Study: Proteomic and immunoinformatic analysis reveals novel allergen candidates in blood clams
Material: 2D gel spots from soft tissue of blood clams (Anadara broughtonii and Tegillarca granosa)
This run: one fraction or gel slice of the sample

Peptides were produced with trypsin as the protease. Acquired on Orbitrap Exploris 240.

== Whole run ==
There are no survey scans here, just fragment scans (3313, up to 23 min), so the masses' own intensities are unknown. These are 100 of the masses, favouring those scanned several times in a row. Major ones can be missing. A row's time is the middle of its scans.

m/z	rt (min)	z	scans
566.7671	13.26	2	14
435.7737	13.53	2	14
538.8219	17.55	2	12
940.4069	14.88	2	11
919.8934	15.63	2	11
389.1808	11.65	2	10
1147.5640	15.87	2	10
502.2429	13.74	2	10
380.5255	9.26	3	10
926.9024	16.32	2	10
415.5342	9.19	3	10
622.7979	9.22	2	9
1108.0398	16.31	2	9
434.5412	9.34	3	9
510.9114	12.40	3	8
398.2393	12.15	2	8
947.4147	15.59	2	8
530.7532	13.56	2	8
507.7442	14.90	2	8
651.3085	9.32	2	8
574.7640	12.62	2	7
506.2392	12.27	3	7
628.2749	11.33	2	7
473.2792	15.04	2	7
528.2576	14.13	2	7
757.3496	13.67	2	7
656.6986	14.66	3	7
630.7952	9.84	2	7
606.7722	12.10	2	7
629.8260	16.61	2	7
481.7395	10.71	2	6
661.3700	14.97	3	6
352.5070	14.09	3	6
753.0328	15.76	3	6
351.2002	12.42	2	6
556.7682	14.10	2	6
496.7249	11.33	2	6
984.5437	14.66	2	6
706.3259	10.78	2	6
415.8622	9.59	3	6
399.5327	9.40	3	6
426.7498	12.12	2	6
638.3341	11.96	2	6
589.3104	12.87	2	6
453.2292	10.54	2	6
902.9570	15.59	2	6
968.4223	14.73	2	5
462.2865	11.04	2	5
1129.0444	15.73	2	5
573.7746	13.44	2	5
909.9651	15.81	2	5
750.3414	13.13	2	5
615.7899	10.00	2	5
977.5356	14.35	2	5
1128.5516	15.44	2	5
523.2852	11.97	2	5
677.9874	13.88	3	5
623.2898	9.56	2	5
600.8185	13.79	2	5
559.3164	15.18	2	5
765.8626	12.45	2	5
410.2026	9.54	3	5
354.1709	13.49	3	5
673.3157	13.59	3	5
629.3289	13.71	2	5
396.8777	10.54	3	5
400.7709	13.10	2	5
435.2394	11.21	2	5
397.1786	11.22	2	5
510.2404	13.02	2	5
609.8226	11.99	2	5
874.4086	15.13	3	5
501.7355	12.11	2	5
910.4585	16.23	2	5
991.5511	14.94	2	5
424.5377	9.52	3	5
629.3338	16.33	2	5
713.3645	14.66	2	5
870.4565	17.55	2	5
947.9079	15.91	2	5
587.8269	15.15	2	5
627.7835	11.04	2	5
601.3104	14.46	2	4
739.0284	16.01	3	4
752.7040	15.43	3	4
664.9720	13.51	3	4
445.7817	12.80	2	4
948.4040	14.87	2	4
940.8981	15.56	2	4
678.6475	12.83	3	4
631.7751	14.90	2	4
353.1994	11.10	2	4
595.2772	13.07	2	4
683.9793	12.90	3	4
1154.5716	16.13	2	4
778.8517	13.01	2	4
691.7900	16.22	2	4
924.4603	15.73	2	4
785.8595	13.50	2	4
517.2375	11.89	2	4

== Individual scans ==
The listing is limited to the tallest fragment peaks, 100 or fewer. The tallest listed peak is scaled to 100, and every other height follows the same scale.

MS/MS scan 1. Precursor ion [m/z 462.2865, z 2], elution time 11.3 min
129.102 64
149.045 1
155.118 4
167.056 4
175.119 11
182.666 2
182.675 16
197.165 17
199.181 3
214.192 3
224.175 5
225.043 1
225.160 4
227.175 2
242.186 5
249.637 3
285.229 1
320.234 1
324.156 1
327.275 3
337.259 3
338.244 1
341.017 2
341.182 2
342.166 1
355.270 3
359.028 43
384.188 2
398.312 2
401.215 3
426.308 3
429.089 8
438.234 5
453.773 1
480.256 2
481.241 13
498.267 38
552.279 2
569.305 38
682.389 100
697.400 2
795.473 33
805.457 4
Interpreted peaks: {"y1 +R": 175.119, "y3 +PE": 401.215, "y4 +P": 498.267, "y4^2": 249.637, "y5 +A": 569.305, "y6 +I": 682.389, "y7 +I": 795.473, "b2 +KI": 242.186, "b3 +I": 355.270, "b4 +A": 426.308, "y3-NH3": 384.188, "y4-H2O": 480.256, "y4-NH3": 481.241, "y5-NH3": 552.279, "b2-H2O": 224.175, "b2-NH3": 225.160, "b3-H2O": 337.259, "b3-NH3": 338.244, "a2": 214.192, "a3": 327.275, "a4": 398.312, "p-NH3^2": 453.773, "int(II-CO)": 199.181, "int(II)": 227.175, "int(PPE)": 324.156}
Best hit: KIIAPPER
Confidence in the match: fairly confident, 85%
Close rivals: KILAPPER (doubtful, 15%)
These differ only by I and L, which have the same mass.

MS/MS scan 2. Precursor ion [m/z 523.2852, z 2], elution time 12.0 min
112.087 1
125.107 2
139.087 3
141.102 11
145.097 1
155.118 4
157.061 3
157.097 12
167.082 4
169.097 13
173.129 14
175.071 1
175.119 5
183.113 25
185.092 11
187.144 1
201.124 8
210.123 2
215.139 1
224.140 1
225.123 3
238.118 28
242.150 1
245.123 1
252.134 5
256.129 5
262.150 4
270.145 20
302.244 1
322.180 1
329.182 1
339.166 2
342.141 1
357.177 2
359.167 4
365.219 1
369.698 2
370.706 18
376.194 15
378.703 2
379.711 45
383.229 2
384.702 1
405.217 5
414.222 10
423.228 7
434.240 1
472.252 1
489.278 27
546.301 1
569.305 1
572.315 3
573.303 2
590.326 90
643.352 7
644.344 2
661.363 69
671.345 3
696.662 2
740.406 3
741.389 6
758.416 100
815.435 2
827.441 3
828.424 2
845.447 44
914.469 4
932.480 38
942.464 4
Interpreted peaks: {"y1 +R": 175.119, "y2 +S": 262.150, "y3 +N": 376.194, "y4 +L": 489.278, "y5 +T": 590.326, "y6 +A": 661.363, "y7 +P": 758.416, "y7^2": 379.711, "y8 +S": 845.447, "y8^2": 423.228, "y9 +S": 932.480, "b2 +LS": 201.124, "y2-NH3": 245.123, "y3-NH3": 359.167, "y4-NH3": 472.252, "y5-H2O": 572.315, "y5-NH3": 573.303, "y6-H2O": 643.352, "y6-H2O^2": 322.180, "y7-H2O": 740.406, "y7-NH3": 741.389, "y7-H2O^2": 370.706, "y8-H2O": 827.441, "y8-NH3": 828.424, "y8-H2O^2": 414.222, "y9-H2O": 914.469, "b2-H2O": 183.113, "b3-H2O": 270.145, "a2": 173.129, "int(PA-CO)": 141.102, "int(SS-H2O)": 157.061, "int(SP-CO)": 157.097, "int(SP-H2O)": 167.082, "int(PA)": 169.097, "int(SS)": 175.071, "int(SP)": 185.092, "int(TL-CO)": 187.144, "int(TL)": 215.139, "int(SPA-H2O)": 238.118, "int(SPA)": 256.129, "int(TLN)": 329.182, "int(SPAT)": 357.177, "int(PATL)": 383.229, "imm. R-NH3": 112.087}
Best hit: LSSPATLNSR
Confidence in the match: confident, 99%
Close rivals: n/a

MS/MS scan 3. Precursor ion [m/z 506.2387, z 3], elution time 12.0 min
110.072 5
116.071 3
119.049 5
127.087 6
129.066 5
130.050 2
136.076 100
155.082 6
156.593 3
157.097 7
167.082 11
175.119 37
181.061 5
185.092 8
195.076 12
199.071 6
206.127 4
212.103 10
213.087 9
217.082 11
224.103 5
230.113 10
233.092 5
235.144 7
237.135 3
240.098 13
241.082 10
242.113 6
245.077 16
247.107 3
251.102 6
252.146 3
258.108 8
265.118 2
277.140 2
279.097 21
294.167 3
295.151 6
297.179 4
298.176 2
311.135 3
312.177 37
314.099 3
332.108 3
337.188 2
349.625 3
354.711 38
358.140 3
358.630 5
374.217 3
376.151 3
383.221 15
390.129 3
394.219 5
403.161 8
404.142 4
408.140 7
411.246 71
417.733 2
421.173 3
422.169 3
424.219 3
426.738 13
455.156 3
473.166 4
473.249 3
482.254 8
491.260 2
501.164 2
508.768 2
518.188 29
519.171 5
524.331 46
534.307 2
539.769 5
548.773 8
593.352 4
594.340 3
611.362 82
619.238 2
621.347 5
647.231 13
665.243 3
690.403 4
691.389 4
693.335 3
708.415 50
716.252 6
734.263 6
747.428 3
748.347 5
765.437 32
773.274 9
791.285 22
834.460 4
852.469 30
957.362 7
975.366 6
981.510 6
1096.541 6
Interpreted peaks: {"y1 +R": 175.119, "y2 +H": 312.177, "y2^2": 156.593, "y3 +V": 411.246, "y3^2": 206.127, "y4 +I": 524.331, "y5 +S": 611.362, "y6 +P": 708.415, "y6^2": 354.711, "y7 +G": 765.437, "y7^2": 383.221, "y8 +S": 852.469, "y8^2": 426.738, "y9 +E": 981.510, "y9^2": 491.260, "y10 +D": 1096.541, "y10^2": 548.773, "b2 +QE": 258.108, "b3 +Y": 421.173, "b5 +DE": 665.243, "y2-H2O": 294.167, "y2-NH3": 295.151, "y3-NH3": 394.219, "y5-H2O": 593.352, "y5-NH3": 594.340, "y5-H2O^2": 297.179, "y6-H2O": 690.403, "y6-NH3": 691.389, "y7-H2O": 747.428, "y7-H2O^2": 374.217, "y8-H2O": 834.460, "y8-H2O^2": 417.733, "y9-H2O^2": 482.254, "y10-H2O^2": 539.769, "b2-H2O": 240.098, "b2-NH3": 241.082, "b3-H2O": 403.161, "b3-NH3": 404.142, "b4-H2O": 518.188, "b4-NH3": 519.171, "b5-H2O": 647.231, "b6-H2O": 734.263, "b7-H2O": 791.285, "b9-H2O": 975.366, "a2": 230.113, "int(GP-CO)": 127.087, "int(GP)": 155.082, "int(PS-CO)": 157.097, "int(PS-H2O)": 167.082, "int(PS)": 185.092, "int(ES-H2O)": 199.071, "int(ES)": 217.082, "int(SGP-H2O)": 224.103, "int(VH)": 237.135, "int(SGP)": 242.113, "int(DE)": 245.077, "int(YD-CO)": 251.102, "int(YD)": 279.097, "int(PSI)": 298.176, "int(DES-H2O)": 314.099, "int(DES)": 332.108, "int(EYD-H2O)": 390.129, "int(EYD)": 408.140, "int(PSIVH)": 534.307, "imm. H": 110.072, "imm. Y": 136.076}
Best hit: QEYDESGPSIVHR
Confidence in the match: confident, 99%
Close rivals: n/a

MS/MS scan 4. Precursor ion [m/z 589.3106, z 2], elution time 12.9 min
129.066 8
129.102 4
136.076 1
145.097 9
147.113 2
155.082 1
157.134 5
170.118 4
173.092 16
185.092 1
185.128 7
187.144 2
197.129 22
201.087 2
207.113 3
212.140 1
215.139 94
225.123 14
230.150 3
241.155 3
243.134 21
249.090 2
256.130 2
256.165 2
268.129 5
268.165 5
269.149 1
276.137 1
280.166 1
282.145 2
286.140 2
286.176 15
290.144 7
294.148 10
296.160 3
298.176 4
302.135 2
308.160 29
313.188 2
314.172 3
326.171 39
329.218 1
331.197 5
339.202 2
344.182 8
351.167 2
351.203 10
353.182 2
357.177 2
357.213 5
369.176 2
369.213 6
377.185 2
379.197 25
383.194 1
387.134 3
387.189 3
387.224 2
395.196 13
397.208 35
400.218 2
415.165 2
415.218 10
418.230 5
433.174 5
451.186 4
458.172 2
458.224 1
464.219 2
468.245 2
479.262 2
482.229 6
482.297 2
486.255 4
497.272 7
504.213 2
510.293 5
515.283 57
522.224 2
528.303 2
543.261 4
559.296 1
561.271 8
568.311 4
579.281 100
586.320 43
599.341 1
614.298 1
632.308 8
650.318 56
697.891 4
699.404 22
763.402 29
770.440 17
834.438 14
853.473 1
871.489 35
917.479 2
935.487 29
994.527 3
Interpreted peaks: {"y1 +K": 147.113, "y2 +M(ox)": 294.148, "y3 +T": 395.196, "y4 +S": 482.229, "y5 +P": 579.281, "y5^2": 290.144, "y6 +A": 650.318, "y7 +L": 763.402, "y8 +A": 834.438, "y9 +T": 935.487, "y9^2": 468.245, "b2 +EI": 243.134, "b3 +T": 344.182, "b4 +A": 415.218, "b5 +L": 528.303, "b6 +A": 599.341, "y1-H2O": 129.102, "y2-CH4SO": 230.150, "y2-H2O": 276.137, "y3-CH4SO": 331.197, "y3-H2O": 377.185, "y4-CH4SO": 418.230, "y4-H2O": 464.219, "y5-CH4SO": 515.283, "y5-H2O": 561.271, "y6-CH4SO": 586.320, "y6-H2O": 632.308, "y7-CH4SO": 699.404, "y8-CH4SO": 770.440, "y9-CH4SO": 871.489, "y9-H2O": 917.479, "b2-H2O": 225.123, "b3-H2O": 326.171, "b4-H2O": 397.208, "b5-H2O": 510.293, "a2": 215.139, "a4": 387.224, "int(TA-CO)": 145.097, "int(TA-H2O)": 155.082, "int(AL-CO)": 157.134, "int(TA)": 173.092, "int(PS)": 185.092, "int(AL)": 185.128, "int(TM(ox))": 249.090, "int(APS)": 256.130, "int(ALA)": 256.165, "int(PST-H2O)": 268.129, "int(ITA-H2O)": 268.165, "int(PST)": 286.140, "int(ITA)": 286.176, "int(APST)": 357.177, "int(TALA)": 357.213, "int(LAPS)": 369.213, "int(PSTM(ox))": 433.174}
Best hit: EITALAPSTM(ox)K
Confidence in the match: confident, 99%
Close rivals: n/a

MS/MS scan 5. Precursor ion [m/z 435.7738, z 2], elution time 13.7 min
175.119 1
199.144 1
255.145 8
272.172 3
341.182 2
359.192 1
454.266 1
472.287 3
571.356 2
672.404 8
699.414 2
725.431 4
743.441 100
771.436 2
Interpreted peaks: {"y1 +R": 175.119, "y2 +P": 272.172, "y4 +SL": 472.287, "y5 +V": 571.356, "y6 +T": 672.404, "y7 +A": 743.441, "b2 +(me2)-VA": 199.144, "y2-NH3": 255.145, "y7-H2O": 725.431, "int(ATVS)": 359.192}
Best hit: (me2)-VATVSLPR
Confidence in the match: fairly confident, 90%
Close rivals: n/a

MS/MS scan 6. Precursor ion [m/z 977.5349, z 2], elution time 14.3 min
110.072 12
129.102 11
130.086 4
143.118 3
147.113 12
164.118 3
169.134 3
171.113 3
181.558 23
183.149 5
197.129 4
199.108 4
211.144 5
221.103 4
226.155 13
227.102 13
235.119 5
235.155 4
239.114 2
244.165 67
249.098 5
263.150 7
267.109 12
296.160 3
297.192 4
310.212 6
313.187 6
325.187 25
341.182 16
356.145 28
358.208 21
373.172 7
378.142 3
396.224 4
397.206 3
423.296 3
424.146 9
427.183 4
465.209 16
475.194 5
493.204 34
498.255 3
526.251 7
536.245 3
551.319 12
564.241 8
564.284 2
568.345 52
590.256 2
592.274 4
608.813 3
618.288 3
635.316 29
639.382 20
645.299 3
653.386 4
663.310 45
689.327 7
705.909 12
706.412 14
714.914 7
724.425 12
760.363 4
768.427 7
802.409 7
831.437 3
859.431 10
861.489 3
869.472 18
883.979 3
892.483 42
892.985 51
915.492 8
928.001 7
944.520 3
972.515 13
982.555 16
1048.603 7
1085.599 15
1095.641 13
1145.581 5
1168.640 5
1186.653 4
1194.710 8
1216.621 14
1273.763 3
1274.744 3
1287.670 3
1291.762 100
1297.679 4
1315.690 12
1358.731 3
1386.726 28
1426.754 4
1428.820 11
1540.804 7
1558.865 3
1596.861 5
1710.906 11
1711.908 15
Interpreted peaks: {"y1 +K": 147.113, "y2 +P": 244.165, "y3 +N": 358.208, "y5 +PL": 568.345, "y6 +A": 639.382, "y7 +E": 768.427, "y8 +T": 869.472, "y9 +L": 982.555, "y10 +L": 1095.641, "y11 +V": 1194.710, "y12 +P": 1291.762, "y13 +H": 1428.820, "y13^2": 714.914, "y16^2 +PEE": 892.483, "y17^2 +A": 928.001, "b2 +VA": 171.113, "b4 +PE": 397.206, "b5 +E": 526.251, "b6 +H": 663.310, "b7 +P": 760.363, "b8 +V": 859.431, "b9 +L": 972.515, "b10 +L": 1085.599, "b11 +T": 1186.653, "b12 +E": 1315.690, "b13 +A": 1386.726, "b15 +PL": 1596.861, "b16 +N": 1710.906, "y1-H2O": 129.102, "y1-NH3": 130.086, "y2-H2O": 226.155, "y3-NH3": 341.182, "y5-NH3": 551.319, "y12-H2O": 1273.763, "y12-NH3": 1274.744, "y13-H2O^2": 705.909, "b6-H2O": 645.299, "b11-H2O": 1168.640, "b12-H2O": 1297.679, "a2": 143.118, "a5": 498.255, "a6": 635.316, "a8": 831.437, "a9": 944.520, "a13": 1358.731, "int(PV-CO)": 169.134, "int(PL-CO)": 183.149, "int(PV)": 197.129, "int(PE-CO)": 199.108, "int(PL)": 211.144, "int(PE)": 227.102, "int(HP)": 235.119, "int(EH-CO)": 239.114, "int(EH-H2O)": 249.098, "int(EH)": 267.109, "int(PVL)": 310.212, "int(PLN)": 325.187, "int(PEE)": 356.145, "int(APLN)": 396.224, "int(PVLL)": 423.296, "int(APEE)": 427.183, "int(PEEH)": 493.204, "int(PEEHP)": 590.256, "int(PVLLTE)": 653.386, "int(PEEHPV)": 689.327, "imm. H": 110.072, "y13-H2O^2+i": 706.412, "y16^2+i": 892.985, "b16+i": 1711.908}
Best hit: VAPEEHPVLLTEAPLNPK
Confidence in the match: confident, 99%
Close rivals: n/a

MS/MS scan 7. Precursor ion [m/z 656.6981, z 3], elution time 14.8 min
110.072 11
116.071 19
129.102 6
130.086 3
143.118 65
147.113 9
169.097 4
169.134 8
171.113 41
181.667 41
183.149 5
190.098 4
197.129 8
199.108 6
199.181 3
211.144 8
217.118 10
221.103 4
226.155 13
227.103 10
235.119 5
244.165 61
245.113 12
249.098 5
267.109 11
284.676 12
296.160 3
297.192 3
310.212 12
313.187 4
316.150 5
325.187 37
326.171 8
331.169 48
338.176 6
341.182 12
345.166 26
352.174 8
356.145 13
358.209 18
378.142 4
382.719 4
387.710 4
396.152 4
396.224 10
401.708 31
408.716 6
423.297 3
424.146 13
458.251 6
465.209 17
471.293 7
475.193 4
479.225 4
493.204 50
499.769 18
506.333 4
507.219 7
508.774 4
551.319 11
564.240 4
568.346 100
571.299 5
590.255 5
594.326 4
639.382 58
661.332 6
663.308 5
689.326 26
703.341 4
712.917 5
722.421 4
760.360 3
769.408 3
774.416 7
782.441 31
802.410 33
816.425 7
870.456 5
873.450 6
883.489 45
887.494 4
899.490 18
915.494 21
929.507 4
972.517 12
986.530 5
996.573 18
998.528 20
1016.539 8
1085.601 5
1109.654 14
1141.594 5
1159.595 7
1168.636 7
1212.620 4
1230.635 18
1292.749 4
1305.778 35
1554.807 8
Interpreted peaks: {"y1 +K": 147.113, "y2 +P": 244.165, "y3 +N": 358.209, "y4 +L": 471.293, "y5 +P": 568.346, "y5^2": 284.676, "y6 +A": 639.382, "y12": 1305.778, "y16^2": 899.490, "b2 +VA": 171.113, "b6": 663.308, "b7 +P": 760.360, "b8 +I": 873.450, "b9 +L": 986.530, "y1-H2O": 129.102, "y1-NH3": 130.086, "y2-H2O": 226.155, "y3-NH3": 341.182, "y5-NH3": 551.319, "y13-H2O^2": 712.917, "a2": 143.118, "int(PLN)": 325.187, "int(PEE)": 356.145, "int(EEH-H2O)": 378.142, "int(EEH)": 396.152, "int(APLN)": 396.224, "int(PEEH)": 493.204, "int(PEEHP)": 590.255, "int(PEEHPI)": 703.341, "imm. H": 110.072}
Best hit: VAPEEHPILLTEAPLNPK
Confidence in the match: confident, 99%
Close rivals: n/a

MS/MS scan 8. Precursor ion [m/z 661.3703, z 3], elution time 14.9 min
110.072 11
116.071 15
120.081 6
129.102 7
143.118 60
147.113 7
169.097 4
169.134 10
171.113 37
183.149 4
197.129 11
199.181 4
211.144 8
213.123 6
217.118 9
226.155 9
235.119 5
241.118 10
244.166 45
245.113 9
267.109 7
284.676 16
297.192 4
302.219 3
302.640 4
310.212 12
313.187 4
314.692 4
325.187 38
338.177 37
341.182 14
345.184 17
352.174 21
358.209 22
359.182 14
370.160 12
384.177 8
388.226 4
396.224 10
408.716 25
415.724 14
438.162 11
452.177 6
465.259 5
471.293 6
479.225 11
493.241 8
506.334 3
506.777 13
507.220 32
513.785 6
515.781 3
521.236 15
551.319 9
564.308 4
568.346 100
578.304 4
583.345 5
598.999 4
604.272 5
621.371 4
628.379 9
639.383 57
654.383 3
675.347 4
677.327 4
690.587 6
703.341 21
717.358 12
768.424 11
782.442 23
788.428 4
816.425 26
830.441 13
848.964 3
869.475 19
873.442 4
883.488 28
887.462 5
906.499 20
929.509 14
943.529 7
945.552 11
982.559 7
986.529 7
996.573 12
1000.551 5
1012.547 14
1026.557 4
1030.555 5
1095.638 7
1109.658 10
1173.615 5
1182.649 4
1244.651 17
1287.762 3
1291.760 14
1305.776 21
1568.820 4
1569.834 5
Interpreted peaks: {"y1 +K": 147.113, "y2 +P": 244.166, "y3 +N": 358.209, "y4 +L": 471.293, "y5 +P": 568.346, "y5^2": 284.676, "y6 +A": 639.383, "y7 +E": 768.424, "y8 +T": 869.475, "y9 +L": 982.559, "y10 +L": 1095.638, "y12 +PI": 1305.776, "b6": 677.327, "b8 +PI": 887.462, "b9 +L": 1000.551, "y1-H2O": 129.102, "y2-H2O": 226.155, "y3-NH3": 341.182, "y5-NH3": 551.319, "y12-H2O": 1287.762, "int(PLN)": 325.187, "int(APLN)": 396.224, "int(PEEHPI)": 703.341, "imm. H": 110.072}
Best hit: IAPEEHPILLTEAPLNPK
Confidence in the match: confident, 99%
Close rivals: n/a

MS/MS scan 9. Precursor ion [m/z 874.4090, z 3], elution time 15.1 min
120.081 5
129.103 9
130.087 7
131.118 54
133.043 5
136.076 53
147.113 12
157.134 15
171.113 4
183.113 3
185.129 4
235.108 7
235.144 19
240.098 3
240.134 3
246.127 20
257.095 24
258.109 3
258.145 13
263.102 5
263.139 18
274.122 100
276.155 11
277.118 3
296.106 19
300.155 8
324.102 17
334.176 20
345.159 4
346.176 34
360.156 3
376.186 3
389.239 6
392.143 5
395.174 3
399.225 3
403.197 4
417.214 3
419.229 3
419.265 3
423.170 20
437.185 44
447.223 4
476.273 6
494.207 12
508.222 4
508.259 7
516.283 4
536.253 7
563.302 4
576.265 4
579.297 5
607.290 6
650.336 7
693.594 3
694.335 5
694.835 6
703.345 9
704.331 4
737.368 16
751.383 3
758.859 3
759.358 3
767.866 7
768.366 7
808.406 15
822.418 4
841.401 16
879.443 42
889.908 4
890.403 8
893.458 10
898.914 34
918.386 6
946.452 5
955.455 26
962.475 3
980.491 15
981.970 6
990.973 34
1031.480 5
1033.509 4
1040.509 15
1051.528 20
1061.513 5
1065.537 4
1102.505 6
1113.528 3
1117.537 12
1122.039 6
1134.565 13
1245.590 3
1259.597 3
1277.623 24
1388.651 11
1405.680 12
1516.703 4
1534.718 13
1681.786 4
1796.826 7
Interpreted peaks: {"y1 +K": 147.113, "y2 +E": 276.155, "y3 +L": 389.239, "y4 +S": 476.273, "y5 +S": 563.302, "y6 +S": 650.336, "y7 +T": 751.383, "y8 +A": 822.418, "y9 +A": 893.458, "b2 +LC(cam)": 274.122, "b3 +Y": 437.185, "b4 +V": 536.253, "b5 +A": 607.290, "y1-H2O": 129.103, "y1-NH3": 130.087, "y2-H2O": 258.145, "y8-NH3^2": 403.197, "a2": 246.127, "a4": 508.259, "a5": 579.297, "int(ALD)": 300.155, "int(YVA)": 334.176, "int(LDF)": 376.186, "int(DFE)": 392.143, "int(VALD)": 399.225, "int(C(cam)YV)": 423.170, "int(ALDF)": 447.223, "int(C(cam)YVA)": 494.207, "imm. F": 120.081, "imm. C(cam)": 133.043, "imm. Y": 136.076}
Best hit: LC(cam)YVALDFEQEMQTAATSSSLEK
Confidence in the match: confident, 99%
Close rivals: n/a

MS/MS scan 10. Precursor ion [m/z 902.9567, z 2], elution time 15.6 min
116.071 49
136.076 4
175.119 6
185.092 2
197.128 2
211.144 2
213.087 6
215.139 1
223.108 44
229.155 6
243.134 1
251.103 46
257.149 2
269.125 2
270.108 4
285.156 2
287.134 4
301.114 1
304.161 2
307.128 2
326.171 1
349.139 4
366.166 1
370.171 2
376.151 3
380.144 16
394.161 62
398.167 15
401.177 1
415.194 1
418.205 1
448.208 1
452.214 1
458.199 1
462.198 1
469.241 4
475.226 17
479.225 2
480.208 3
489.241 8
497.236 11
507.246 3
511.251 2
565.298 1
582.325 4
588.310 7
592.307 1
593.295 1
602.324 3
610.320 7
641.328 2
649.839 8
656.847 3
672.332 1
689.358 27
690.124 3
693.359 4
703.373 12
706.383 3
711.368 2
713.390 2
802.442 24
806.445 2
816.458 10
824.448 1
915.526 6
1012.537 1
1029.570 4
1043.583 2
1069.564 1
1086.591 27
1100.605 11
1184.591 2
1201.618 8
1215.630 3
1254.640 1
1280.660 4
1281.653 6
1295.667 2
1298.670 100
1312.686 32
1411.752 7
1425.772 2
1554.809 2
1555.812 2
Interpreted peaks: {"y1 +R": 175.119, "y2 +E": 304.161, "y3 +N": 418.205, "y4 +G": 475.226, "y5 +I": 588.310, "y6 +T": 689.358, "y7 +I": 802.442, "y8 +I": 915.526, "y9 +Q": 1043.583, "y10 +G": 1100.605, "y11 +D": 1215.630, "y12 +P": 1312.686, "y12^2": 656.847, "y13 +L": 1425.772, "y13^2": 713.390, "y14 +E": 1554.809, "b2 +SY": 251.103, "b3 +E": 380.144, "y2-NH3": 287.134, "y3-NH3": 401.177, "y4-NH3": 458.199, "y6-NH3": 672.332, "y12-NH3": 1295.667, "a2": 223.108, "int(PDG)": 270.108, "int(IGN)": 285.156, "int(DGQ)": 301.114, "int(LPD)": 326.171, "int(PDGQ)": 398.167, "int(PDGQI)": 511.251, "imm. Y": 136.076, "y14+i": 1555.812}
Best hit: SYELPDGQIITIGNER
Confidence in the match: confident, 99%
Close rivals: n/a

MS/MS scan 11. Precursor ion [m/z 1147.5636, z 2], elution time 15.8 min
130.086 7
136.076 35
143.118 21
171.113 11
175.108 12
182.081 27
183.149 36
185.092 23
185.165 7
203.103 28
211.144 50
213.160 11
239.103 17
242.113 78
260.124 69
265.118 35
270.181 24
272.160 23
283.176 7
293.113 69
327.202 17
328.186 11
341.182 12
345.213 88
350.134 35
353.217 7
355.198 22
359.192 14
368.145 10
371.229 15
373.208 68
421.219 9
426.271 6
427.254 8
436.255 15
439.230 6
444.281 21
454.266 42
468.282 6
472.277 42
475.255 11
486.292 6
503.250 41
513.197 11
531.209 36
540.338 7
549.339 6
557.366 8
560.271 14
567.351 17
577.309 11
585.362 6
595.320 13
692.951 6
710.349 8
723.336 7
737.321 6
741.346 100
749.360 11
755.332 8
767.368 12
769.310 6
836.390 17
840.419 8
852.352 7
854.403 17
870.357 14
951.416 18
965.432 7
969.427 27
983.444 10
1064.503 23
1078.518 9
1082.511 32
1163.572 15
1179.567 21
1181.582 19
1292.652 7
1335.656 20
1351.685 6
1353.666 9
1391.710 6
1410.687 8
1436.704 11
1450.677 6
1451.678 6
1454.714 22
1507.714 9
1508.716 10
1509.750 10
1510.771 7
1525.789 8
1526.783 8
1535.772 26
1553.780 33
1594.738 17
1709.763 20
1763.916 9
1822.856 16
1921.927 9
Interpreted peaks: {"y1 +Y": 182.081, "y2 +G": 239.103, "y3 +E": 368.145, "y4 +Y": 531.209, "y6 +PI": 741.346, "y7 +V": 840.419, "y9 +HT": 1078.518, "y10 +T": 1179.567, "y12 +GV": 1335.656, "y13 +D": 1450.677, "y14 +G": 1507.714, "y15 +S": 1594.738, "y16 +D": 1709.763, "y17 +L": 1822.856, "y18 +V": 1921.927, "b2 +TT": 203.103, "b3 +G": 260.124, "b4 +I": 373.208, "b5 +V": 472.277, "b6 +L": 585.362, "b14": 1353.666, "b15 +T": 1454.714, "b16 +V": 1553.780, "b18 +PI": 1763.916, "y3-H2O": 350.134, "y4-H2O": 513.197, "y6-H2O": 723.336, "b2-H2O": 185.092, "b3-H2O": 242.113, "b4-H2O": 355.198, "b5-H2O": 454.266, "b6-H2O": 567.351, "b15-H2O": 1436.704, "b16-H2O": 1535.772, "a2": 175.108, "a4": 345.213, "a5": 444.281, "a6": 557.366, "a16": 1525.789, "int(GI-CO)": 143.118, "int(GI)": 171.113, "int(PI-CO)": 183.149, "int(IV-CO)": 185.165, "int(PI)": 211.144, "int(IV)": 213.160, "int(YE-CO)": 265.118, "int(GIV)": 270.181, "int(TGI)": 272.160, "int(YE)": 293.113, "int(VLD)": 328.186, "int(TGIV)": 371.229, "int(VTHT)": 439.230, "int(PIYE)": 503.250, "int(PIYEG)": 560.271, "imm. Y": 136.076, "y13+i": 1451.678, "y14+i": 1508.716, "a16+i": 1526.783}
Best hit: TTGIVLDSGDGVTHTVPIYEGY
Confidence in the match: confident, 99%
Close rivals: n/a

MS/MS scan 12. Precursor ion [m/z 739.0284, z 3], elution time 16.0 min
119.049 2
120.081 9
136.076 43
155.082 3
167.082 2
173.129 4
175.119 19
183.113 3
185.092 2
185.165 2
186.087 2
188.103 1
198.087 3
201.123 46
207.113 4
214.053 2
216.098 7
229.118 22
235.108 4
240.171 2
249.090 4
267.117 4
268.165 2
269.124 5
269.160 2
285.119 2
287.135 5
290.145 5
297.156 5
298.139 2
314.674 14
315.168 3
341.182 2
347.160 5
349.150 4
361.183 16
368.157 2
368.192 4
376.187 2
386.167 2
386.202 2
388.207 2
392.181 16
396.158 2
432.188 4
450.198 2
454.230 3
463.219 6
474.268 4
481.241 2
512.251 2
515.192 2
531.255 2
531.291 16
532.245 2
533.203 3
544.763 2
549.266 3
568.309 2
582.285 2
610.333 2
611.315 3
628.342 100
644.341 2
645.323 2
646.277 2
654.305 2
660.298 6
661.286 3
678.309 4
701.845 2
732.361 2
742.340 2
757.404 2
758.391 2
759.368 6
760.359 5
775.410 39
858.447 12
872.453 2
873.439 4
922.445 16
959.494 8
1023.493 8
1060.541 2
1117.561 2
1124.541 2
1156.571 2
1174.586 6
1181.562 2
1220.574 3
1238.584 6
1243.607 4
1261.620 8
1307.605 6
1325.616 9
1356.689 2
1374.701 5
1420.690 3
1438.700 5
Interpreted peaks: {"y1 +R": 175.119, "y2 +D": 290.145, "y3 +A": 361.183, "y4 +I": 474.268, "y5 +G": 531.291, "y6 +P": 628.342, "y6^2": 314.674, "y7 +F": 775.410, "y7^2": 388.207, "y8 +M(ox)": 922.445, "y9 +T": 1023.493, "y9^2": 512.251, "y10 +T": 1124.541, "y11 +G": 1181.562, "y12 +G": 1238.584, "y13 +S": 1325.616, "y14 +L": 1438.700, "b2 +DL": 229.118, "b3 +Y": 392.181, "b4 +A": 463.219, "b6 +NT": 678.309, "y6-H2O": 610.333, "y6-NH3": 611.315, "y7-H2O": 757.404, "y8-CH4SO": 858.447, "y9-CH4SO": 959.494, "y10-CH4SO": 1060.541, "y11-CH4SO": 1117.561, "y11-H2O^2": 582.285, "y12-CH4SO": 1174.586, "y12-H2O": 1220.574, "y13-CH4SO": 1261.620, "y13-H2O": 1307.605, "y13-H2O^2": 654.305, "y14-CH4SO": 1374.701, "y14-H2O": 1420.690, "b6-H2O": 660.298, "b6-NH3": 661.286, "b7-H2O": 759.368, "b8-H2O": 872.453, "b8-NH3": 873.439, "a2": 201.123, "int(PG)": 155.082, "int(AN)": 186.087, "int(NT-CO)": 188.103, "int(NT-H2O)": 198.087, "int(YA-CO)": 207.113, "int(NT)": 216.098, "int(YA)": 235.108, "int(TM(ox))": 249.090, "int(PGI)": 268.165, "int(ANT-H2O)": 269.124, "int(ANT)": 287.135, "int(NTV-H2O)": 297.156, "int(NTV)": 315.168, "int(YAN)": 349.150, "int(ANTV)": 386.202, "int(TM(ox)F)": 396.158, "int(YANT)": 450.198, "int(PGIAD)": 454.230, "imm. F": 120.081, "imm. Y": 136.076}
Best hit: DLYANTVLSGGTTM(ox)FPGIADR
Confidence in the match: confident, 99%
Close rivals: n/a

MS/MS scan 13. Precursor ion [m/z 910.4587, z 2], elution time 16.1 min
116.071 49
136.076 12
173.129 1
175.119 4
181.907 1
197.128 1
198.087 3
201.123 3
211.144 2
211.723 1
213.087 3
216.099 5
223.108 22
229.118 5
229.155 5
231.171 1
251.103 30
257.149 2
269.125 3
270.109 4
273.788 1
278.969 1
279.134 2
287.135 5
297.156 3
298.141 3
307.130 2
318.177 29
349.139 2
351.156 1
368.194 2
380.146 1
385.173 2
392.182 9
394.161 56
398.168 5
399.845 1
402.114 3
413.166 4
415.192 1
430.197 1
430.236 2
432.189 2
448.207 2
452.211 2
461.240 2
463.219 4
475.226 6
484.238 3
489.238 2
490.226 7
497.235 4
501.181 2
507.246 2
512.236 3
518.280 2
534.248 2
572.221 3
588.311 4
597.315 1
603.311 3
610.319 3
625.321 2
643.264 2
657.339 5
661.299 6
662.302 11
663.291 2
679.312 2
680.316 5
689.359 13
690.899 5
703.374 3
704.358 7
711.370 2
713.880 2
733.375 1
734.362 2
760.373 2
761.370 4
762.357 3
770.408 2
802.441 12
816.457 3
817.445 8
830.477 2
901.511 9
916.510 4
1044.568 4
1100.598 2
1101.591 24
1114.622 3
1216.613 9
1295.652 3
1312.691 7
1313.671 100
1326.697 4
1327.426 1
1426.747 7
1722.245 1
Interpreted peaks: {"y1 +R": 175.119, "y2 +E(me)": 318.177, "y4 +GD": 490.226, "y5 +I": 603.311, "y6 +T": 704.358, "y7 +I": 817.445, "y8 +V": 916.510, "y9 +Q": 1044.568, "y10 +G": 1101.591, "y11 +D": 1216.613, "y12 +P": 1313.671, "y12^2": 657.339, "y13 +L": 1426.747, "y13^2": 713.880, "b2 +SY": 251.103, "b3 +E(me)": 394.161, "b4 +L": 507.246, "y3-H2O": 415.192, "y12-H2O": 1295.652, "b4-H2O": 489.238, "b12-H2O": 1312.691, "a2": 223.108, "int(LP)": 211.144, "int(PD)": 213.087, "int(E(me)L-CO)": 229.155, "int(E(me)L)": 257.149, "int(PDG)": 270.109, "int(YE(me)-CO)": 279.134, "int(YE(me))": 307.130, "int(PDGQ)": 398.168, "int(PDGQV)": 497.235, "int(PDGQVI)": 610.319, "imm. Y": 136.076}
Best hit: SYE(me)LPDGQVITIGDE(me)R
Confidence in the match: fairly confident, 90%
Close rivals: n/a

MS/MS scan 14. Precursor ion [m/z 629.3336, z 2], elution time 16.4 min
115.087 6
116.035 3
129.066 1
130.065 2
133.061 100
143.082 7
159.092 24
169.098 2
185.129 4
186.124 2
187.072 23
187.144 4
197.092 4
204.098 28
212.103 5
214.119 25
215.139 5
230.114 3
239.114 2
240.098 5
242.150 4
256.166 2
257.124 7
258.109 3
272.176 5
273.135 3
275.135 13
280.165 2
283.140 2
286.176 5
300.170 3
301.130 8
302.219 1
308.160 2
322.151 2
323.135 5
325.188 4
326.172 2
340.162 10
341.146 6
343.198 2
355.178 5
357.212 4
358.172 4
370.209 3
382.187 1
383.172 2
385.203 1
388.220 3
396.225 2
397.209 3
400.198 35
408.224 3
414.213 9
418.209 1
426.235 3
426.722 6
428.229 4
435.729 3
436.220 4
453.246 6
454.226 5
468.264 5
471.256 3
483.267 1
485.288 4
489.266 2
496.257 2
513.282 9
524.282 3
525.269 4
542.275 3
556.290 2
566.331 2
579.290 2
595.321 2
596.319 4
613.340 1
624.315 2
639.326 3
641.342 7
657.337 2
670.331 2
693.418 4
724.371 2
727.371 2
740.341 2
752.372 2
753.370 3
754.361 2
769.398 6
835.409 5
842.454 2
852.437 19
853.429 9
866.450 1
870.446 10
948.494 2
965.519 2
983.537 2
Interpreted peaks: {"y1 +N": 133.061, "y2 +A": 204.098, "y3 +A": 275.135, "y4 +I": 388.220, "y5 +T": 489.266, "b2 +VN": 214.119, "b3 +W": 400.198, "b4 +I": 513.282, "b5 +Q": 641.342, "b6 +Q": 769.398, "b7 +T": 870.446, "b8 +I": 983.537, "y1-NH3": 116.035, "y2-NH3": 187.072, "y3-H2O": 257.124, "y3-NH3": 258.109, "y4-H2O": 370.209, "y5-H2O": 471.256, "y7-H2O": 727.371, "b2-NH3": 197.092, "b3-H2O": 382.187, "b3-NH3": 383.172, "b4-NH3": 496.257, "b5-NH3": 624.315, "b6-NH3": 752.372, "b7-H2O": 852.437, "b8-H2O": 965.519, "a2": 186.124, "a4": 485.288, "a7": 842.454, "int(AA-CO)": 115.087, "int(AA)": 143.082, "int(IA)": 185.129, "int(TI-CO)": 187.144, "int(QT-H2O)": 212.103, "int(TI)": 215.139, "int(QT)": 230.114, "int(IQ)": 242.150, "int(IAA)": 256.166, "int(WI-CO)": 272.176, "int(NW-CO)": 273.135, "int(TIA)": 286.176, "int(WI)": 300.170, "int(NW)": 301.130, "int(QTI-H2O)": 325.188, "int(QQT-H2O)": 340.162, "int(QTI)": 343.198, "int(TIAA)": 357.212, "int(QQT)": 358.172, "int(NWI)": 414.213, "int(WIQ)": 428.229, "int(NWIQ)": 542.275, "int(WIQQ)": 556.290, "imm. W": 159.092}
Best hit: VNWIQQTIAAN
Confidence in the match: confident, 99%
Close rivals: n/a

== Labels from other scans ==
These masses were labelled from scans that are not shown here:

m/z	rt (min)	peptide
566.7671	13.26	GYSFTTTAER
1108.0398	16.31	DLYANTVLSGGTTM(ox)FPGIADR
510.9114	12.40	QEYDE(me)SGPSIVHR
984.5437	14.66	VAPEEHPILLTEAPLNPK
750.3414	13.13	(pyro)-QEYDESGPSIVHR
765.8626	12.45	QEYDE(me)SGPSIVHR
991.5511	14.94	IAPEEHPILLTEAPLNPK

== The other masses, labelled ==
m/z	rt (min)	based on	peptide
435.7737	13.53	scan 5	(me2)-VATVSLPR
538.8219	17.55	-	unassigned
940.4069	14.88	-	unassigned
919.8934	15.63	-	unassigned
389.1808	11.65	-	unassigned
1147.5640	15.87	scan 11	TTGIVLDSGDGVTHTVPIYEGY
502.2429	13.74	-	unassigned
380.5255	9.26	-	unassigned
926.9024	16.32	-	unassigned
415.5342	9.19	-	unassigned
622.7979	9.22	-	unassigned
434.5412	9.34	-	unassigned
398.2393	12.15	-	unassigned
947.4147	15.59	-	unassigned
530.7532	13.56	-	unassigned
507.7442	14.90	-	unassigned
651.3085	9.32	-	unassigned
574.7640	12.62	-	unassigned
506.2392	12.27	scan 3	QEYDESGPSIVHR
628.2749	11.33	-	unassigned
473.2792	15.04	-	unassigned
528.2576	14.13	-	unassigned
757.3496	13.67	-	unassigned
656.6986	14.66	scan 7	VAPEEHPILLTEAPLNPK
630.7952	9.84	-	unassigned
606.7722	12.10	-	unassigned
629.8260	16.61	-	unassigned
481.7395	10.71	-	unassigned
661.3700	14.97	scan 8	IAPEEHPILLTEAPLNPK
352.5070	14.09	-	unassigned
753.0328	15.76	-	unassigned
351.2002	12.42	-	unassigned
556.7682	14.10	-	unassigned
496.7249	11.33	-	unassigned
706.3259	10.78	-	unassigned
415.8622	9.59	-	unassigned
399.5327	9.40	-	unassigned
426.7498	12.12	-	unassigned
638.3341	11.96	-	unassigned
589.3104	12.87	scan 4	EITALAPSTM(ox)K
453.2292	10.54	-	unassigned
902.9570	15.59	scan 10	SYELPDGQIITIGNER
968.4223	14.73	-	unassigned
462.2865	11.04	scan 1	KIIAPPER
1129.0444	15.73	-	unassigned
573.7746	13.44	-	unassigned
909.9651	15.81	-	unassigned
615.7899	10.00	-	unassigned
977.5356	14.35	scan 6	VAPEEHPVLLTEAPLNPK
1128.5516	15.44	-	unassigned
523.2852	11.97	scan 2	LSSPATLNSR
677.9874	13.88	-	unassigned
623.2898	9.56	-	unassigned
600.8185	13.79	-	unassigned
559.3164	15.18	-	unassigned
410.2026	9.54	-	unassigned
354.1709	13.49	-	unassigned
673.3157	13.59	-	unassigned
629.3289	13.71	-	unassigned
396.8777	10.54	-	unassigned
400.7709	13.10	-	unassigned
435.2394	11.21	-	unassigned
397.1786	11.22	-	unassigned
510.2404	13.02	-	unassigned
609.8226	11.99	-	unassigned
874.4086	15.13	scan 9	LC(cam)YVALDFEQEMQTAATSSSLEK
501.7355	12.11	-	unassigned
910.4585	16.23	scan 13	SYE(me)LPDGQVITIGDE(me)R
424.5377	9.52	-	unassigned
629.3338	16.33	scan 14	VNWIQQTIAAN
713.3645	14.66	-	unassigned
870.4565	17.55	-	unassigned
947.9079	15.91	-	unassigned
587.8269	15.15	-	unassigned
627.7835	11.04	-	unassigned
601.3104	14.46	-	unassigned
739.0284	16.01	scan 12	DLYANTVLSGGTTM(ox)FPGIADR
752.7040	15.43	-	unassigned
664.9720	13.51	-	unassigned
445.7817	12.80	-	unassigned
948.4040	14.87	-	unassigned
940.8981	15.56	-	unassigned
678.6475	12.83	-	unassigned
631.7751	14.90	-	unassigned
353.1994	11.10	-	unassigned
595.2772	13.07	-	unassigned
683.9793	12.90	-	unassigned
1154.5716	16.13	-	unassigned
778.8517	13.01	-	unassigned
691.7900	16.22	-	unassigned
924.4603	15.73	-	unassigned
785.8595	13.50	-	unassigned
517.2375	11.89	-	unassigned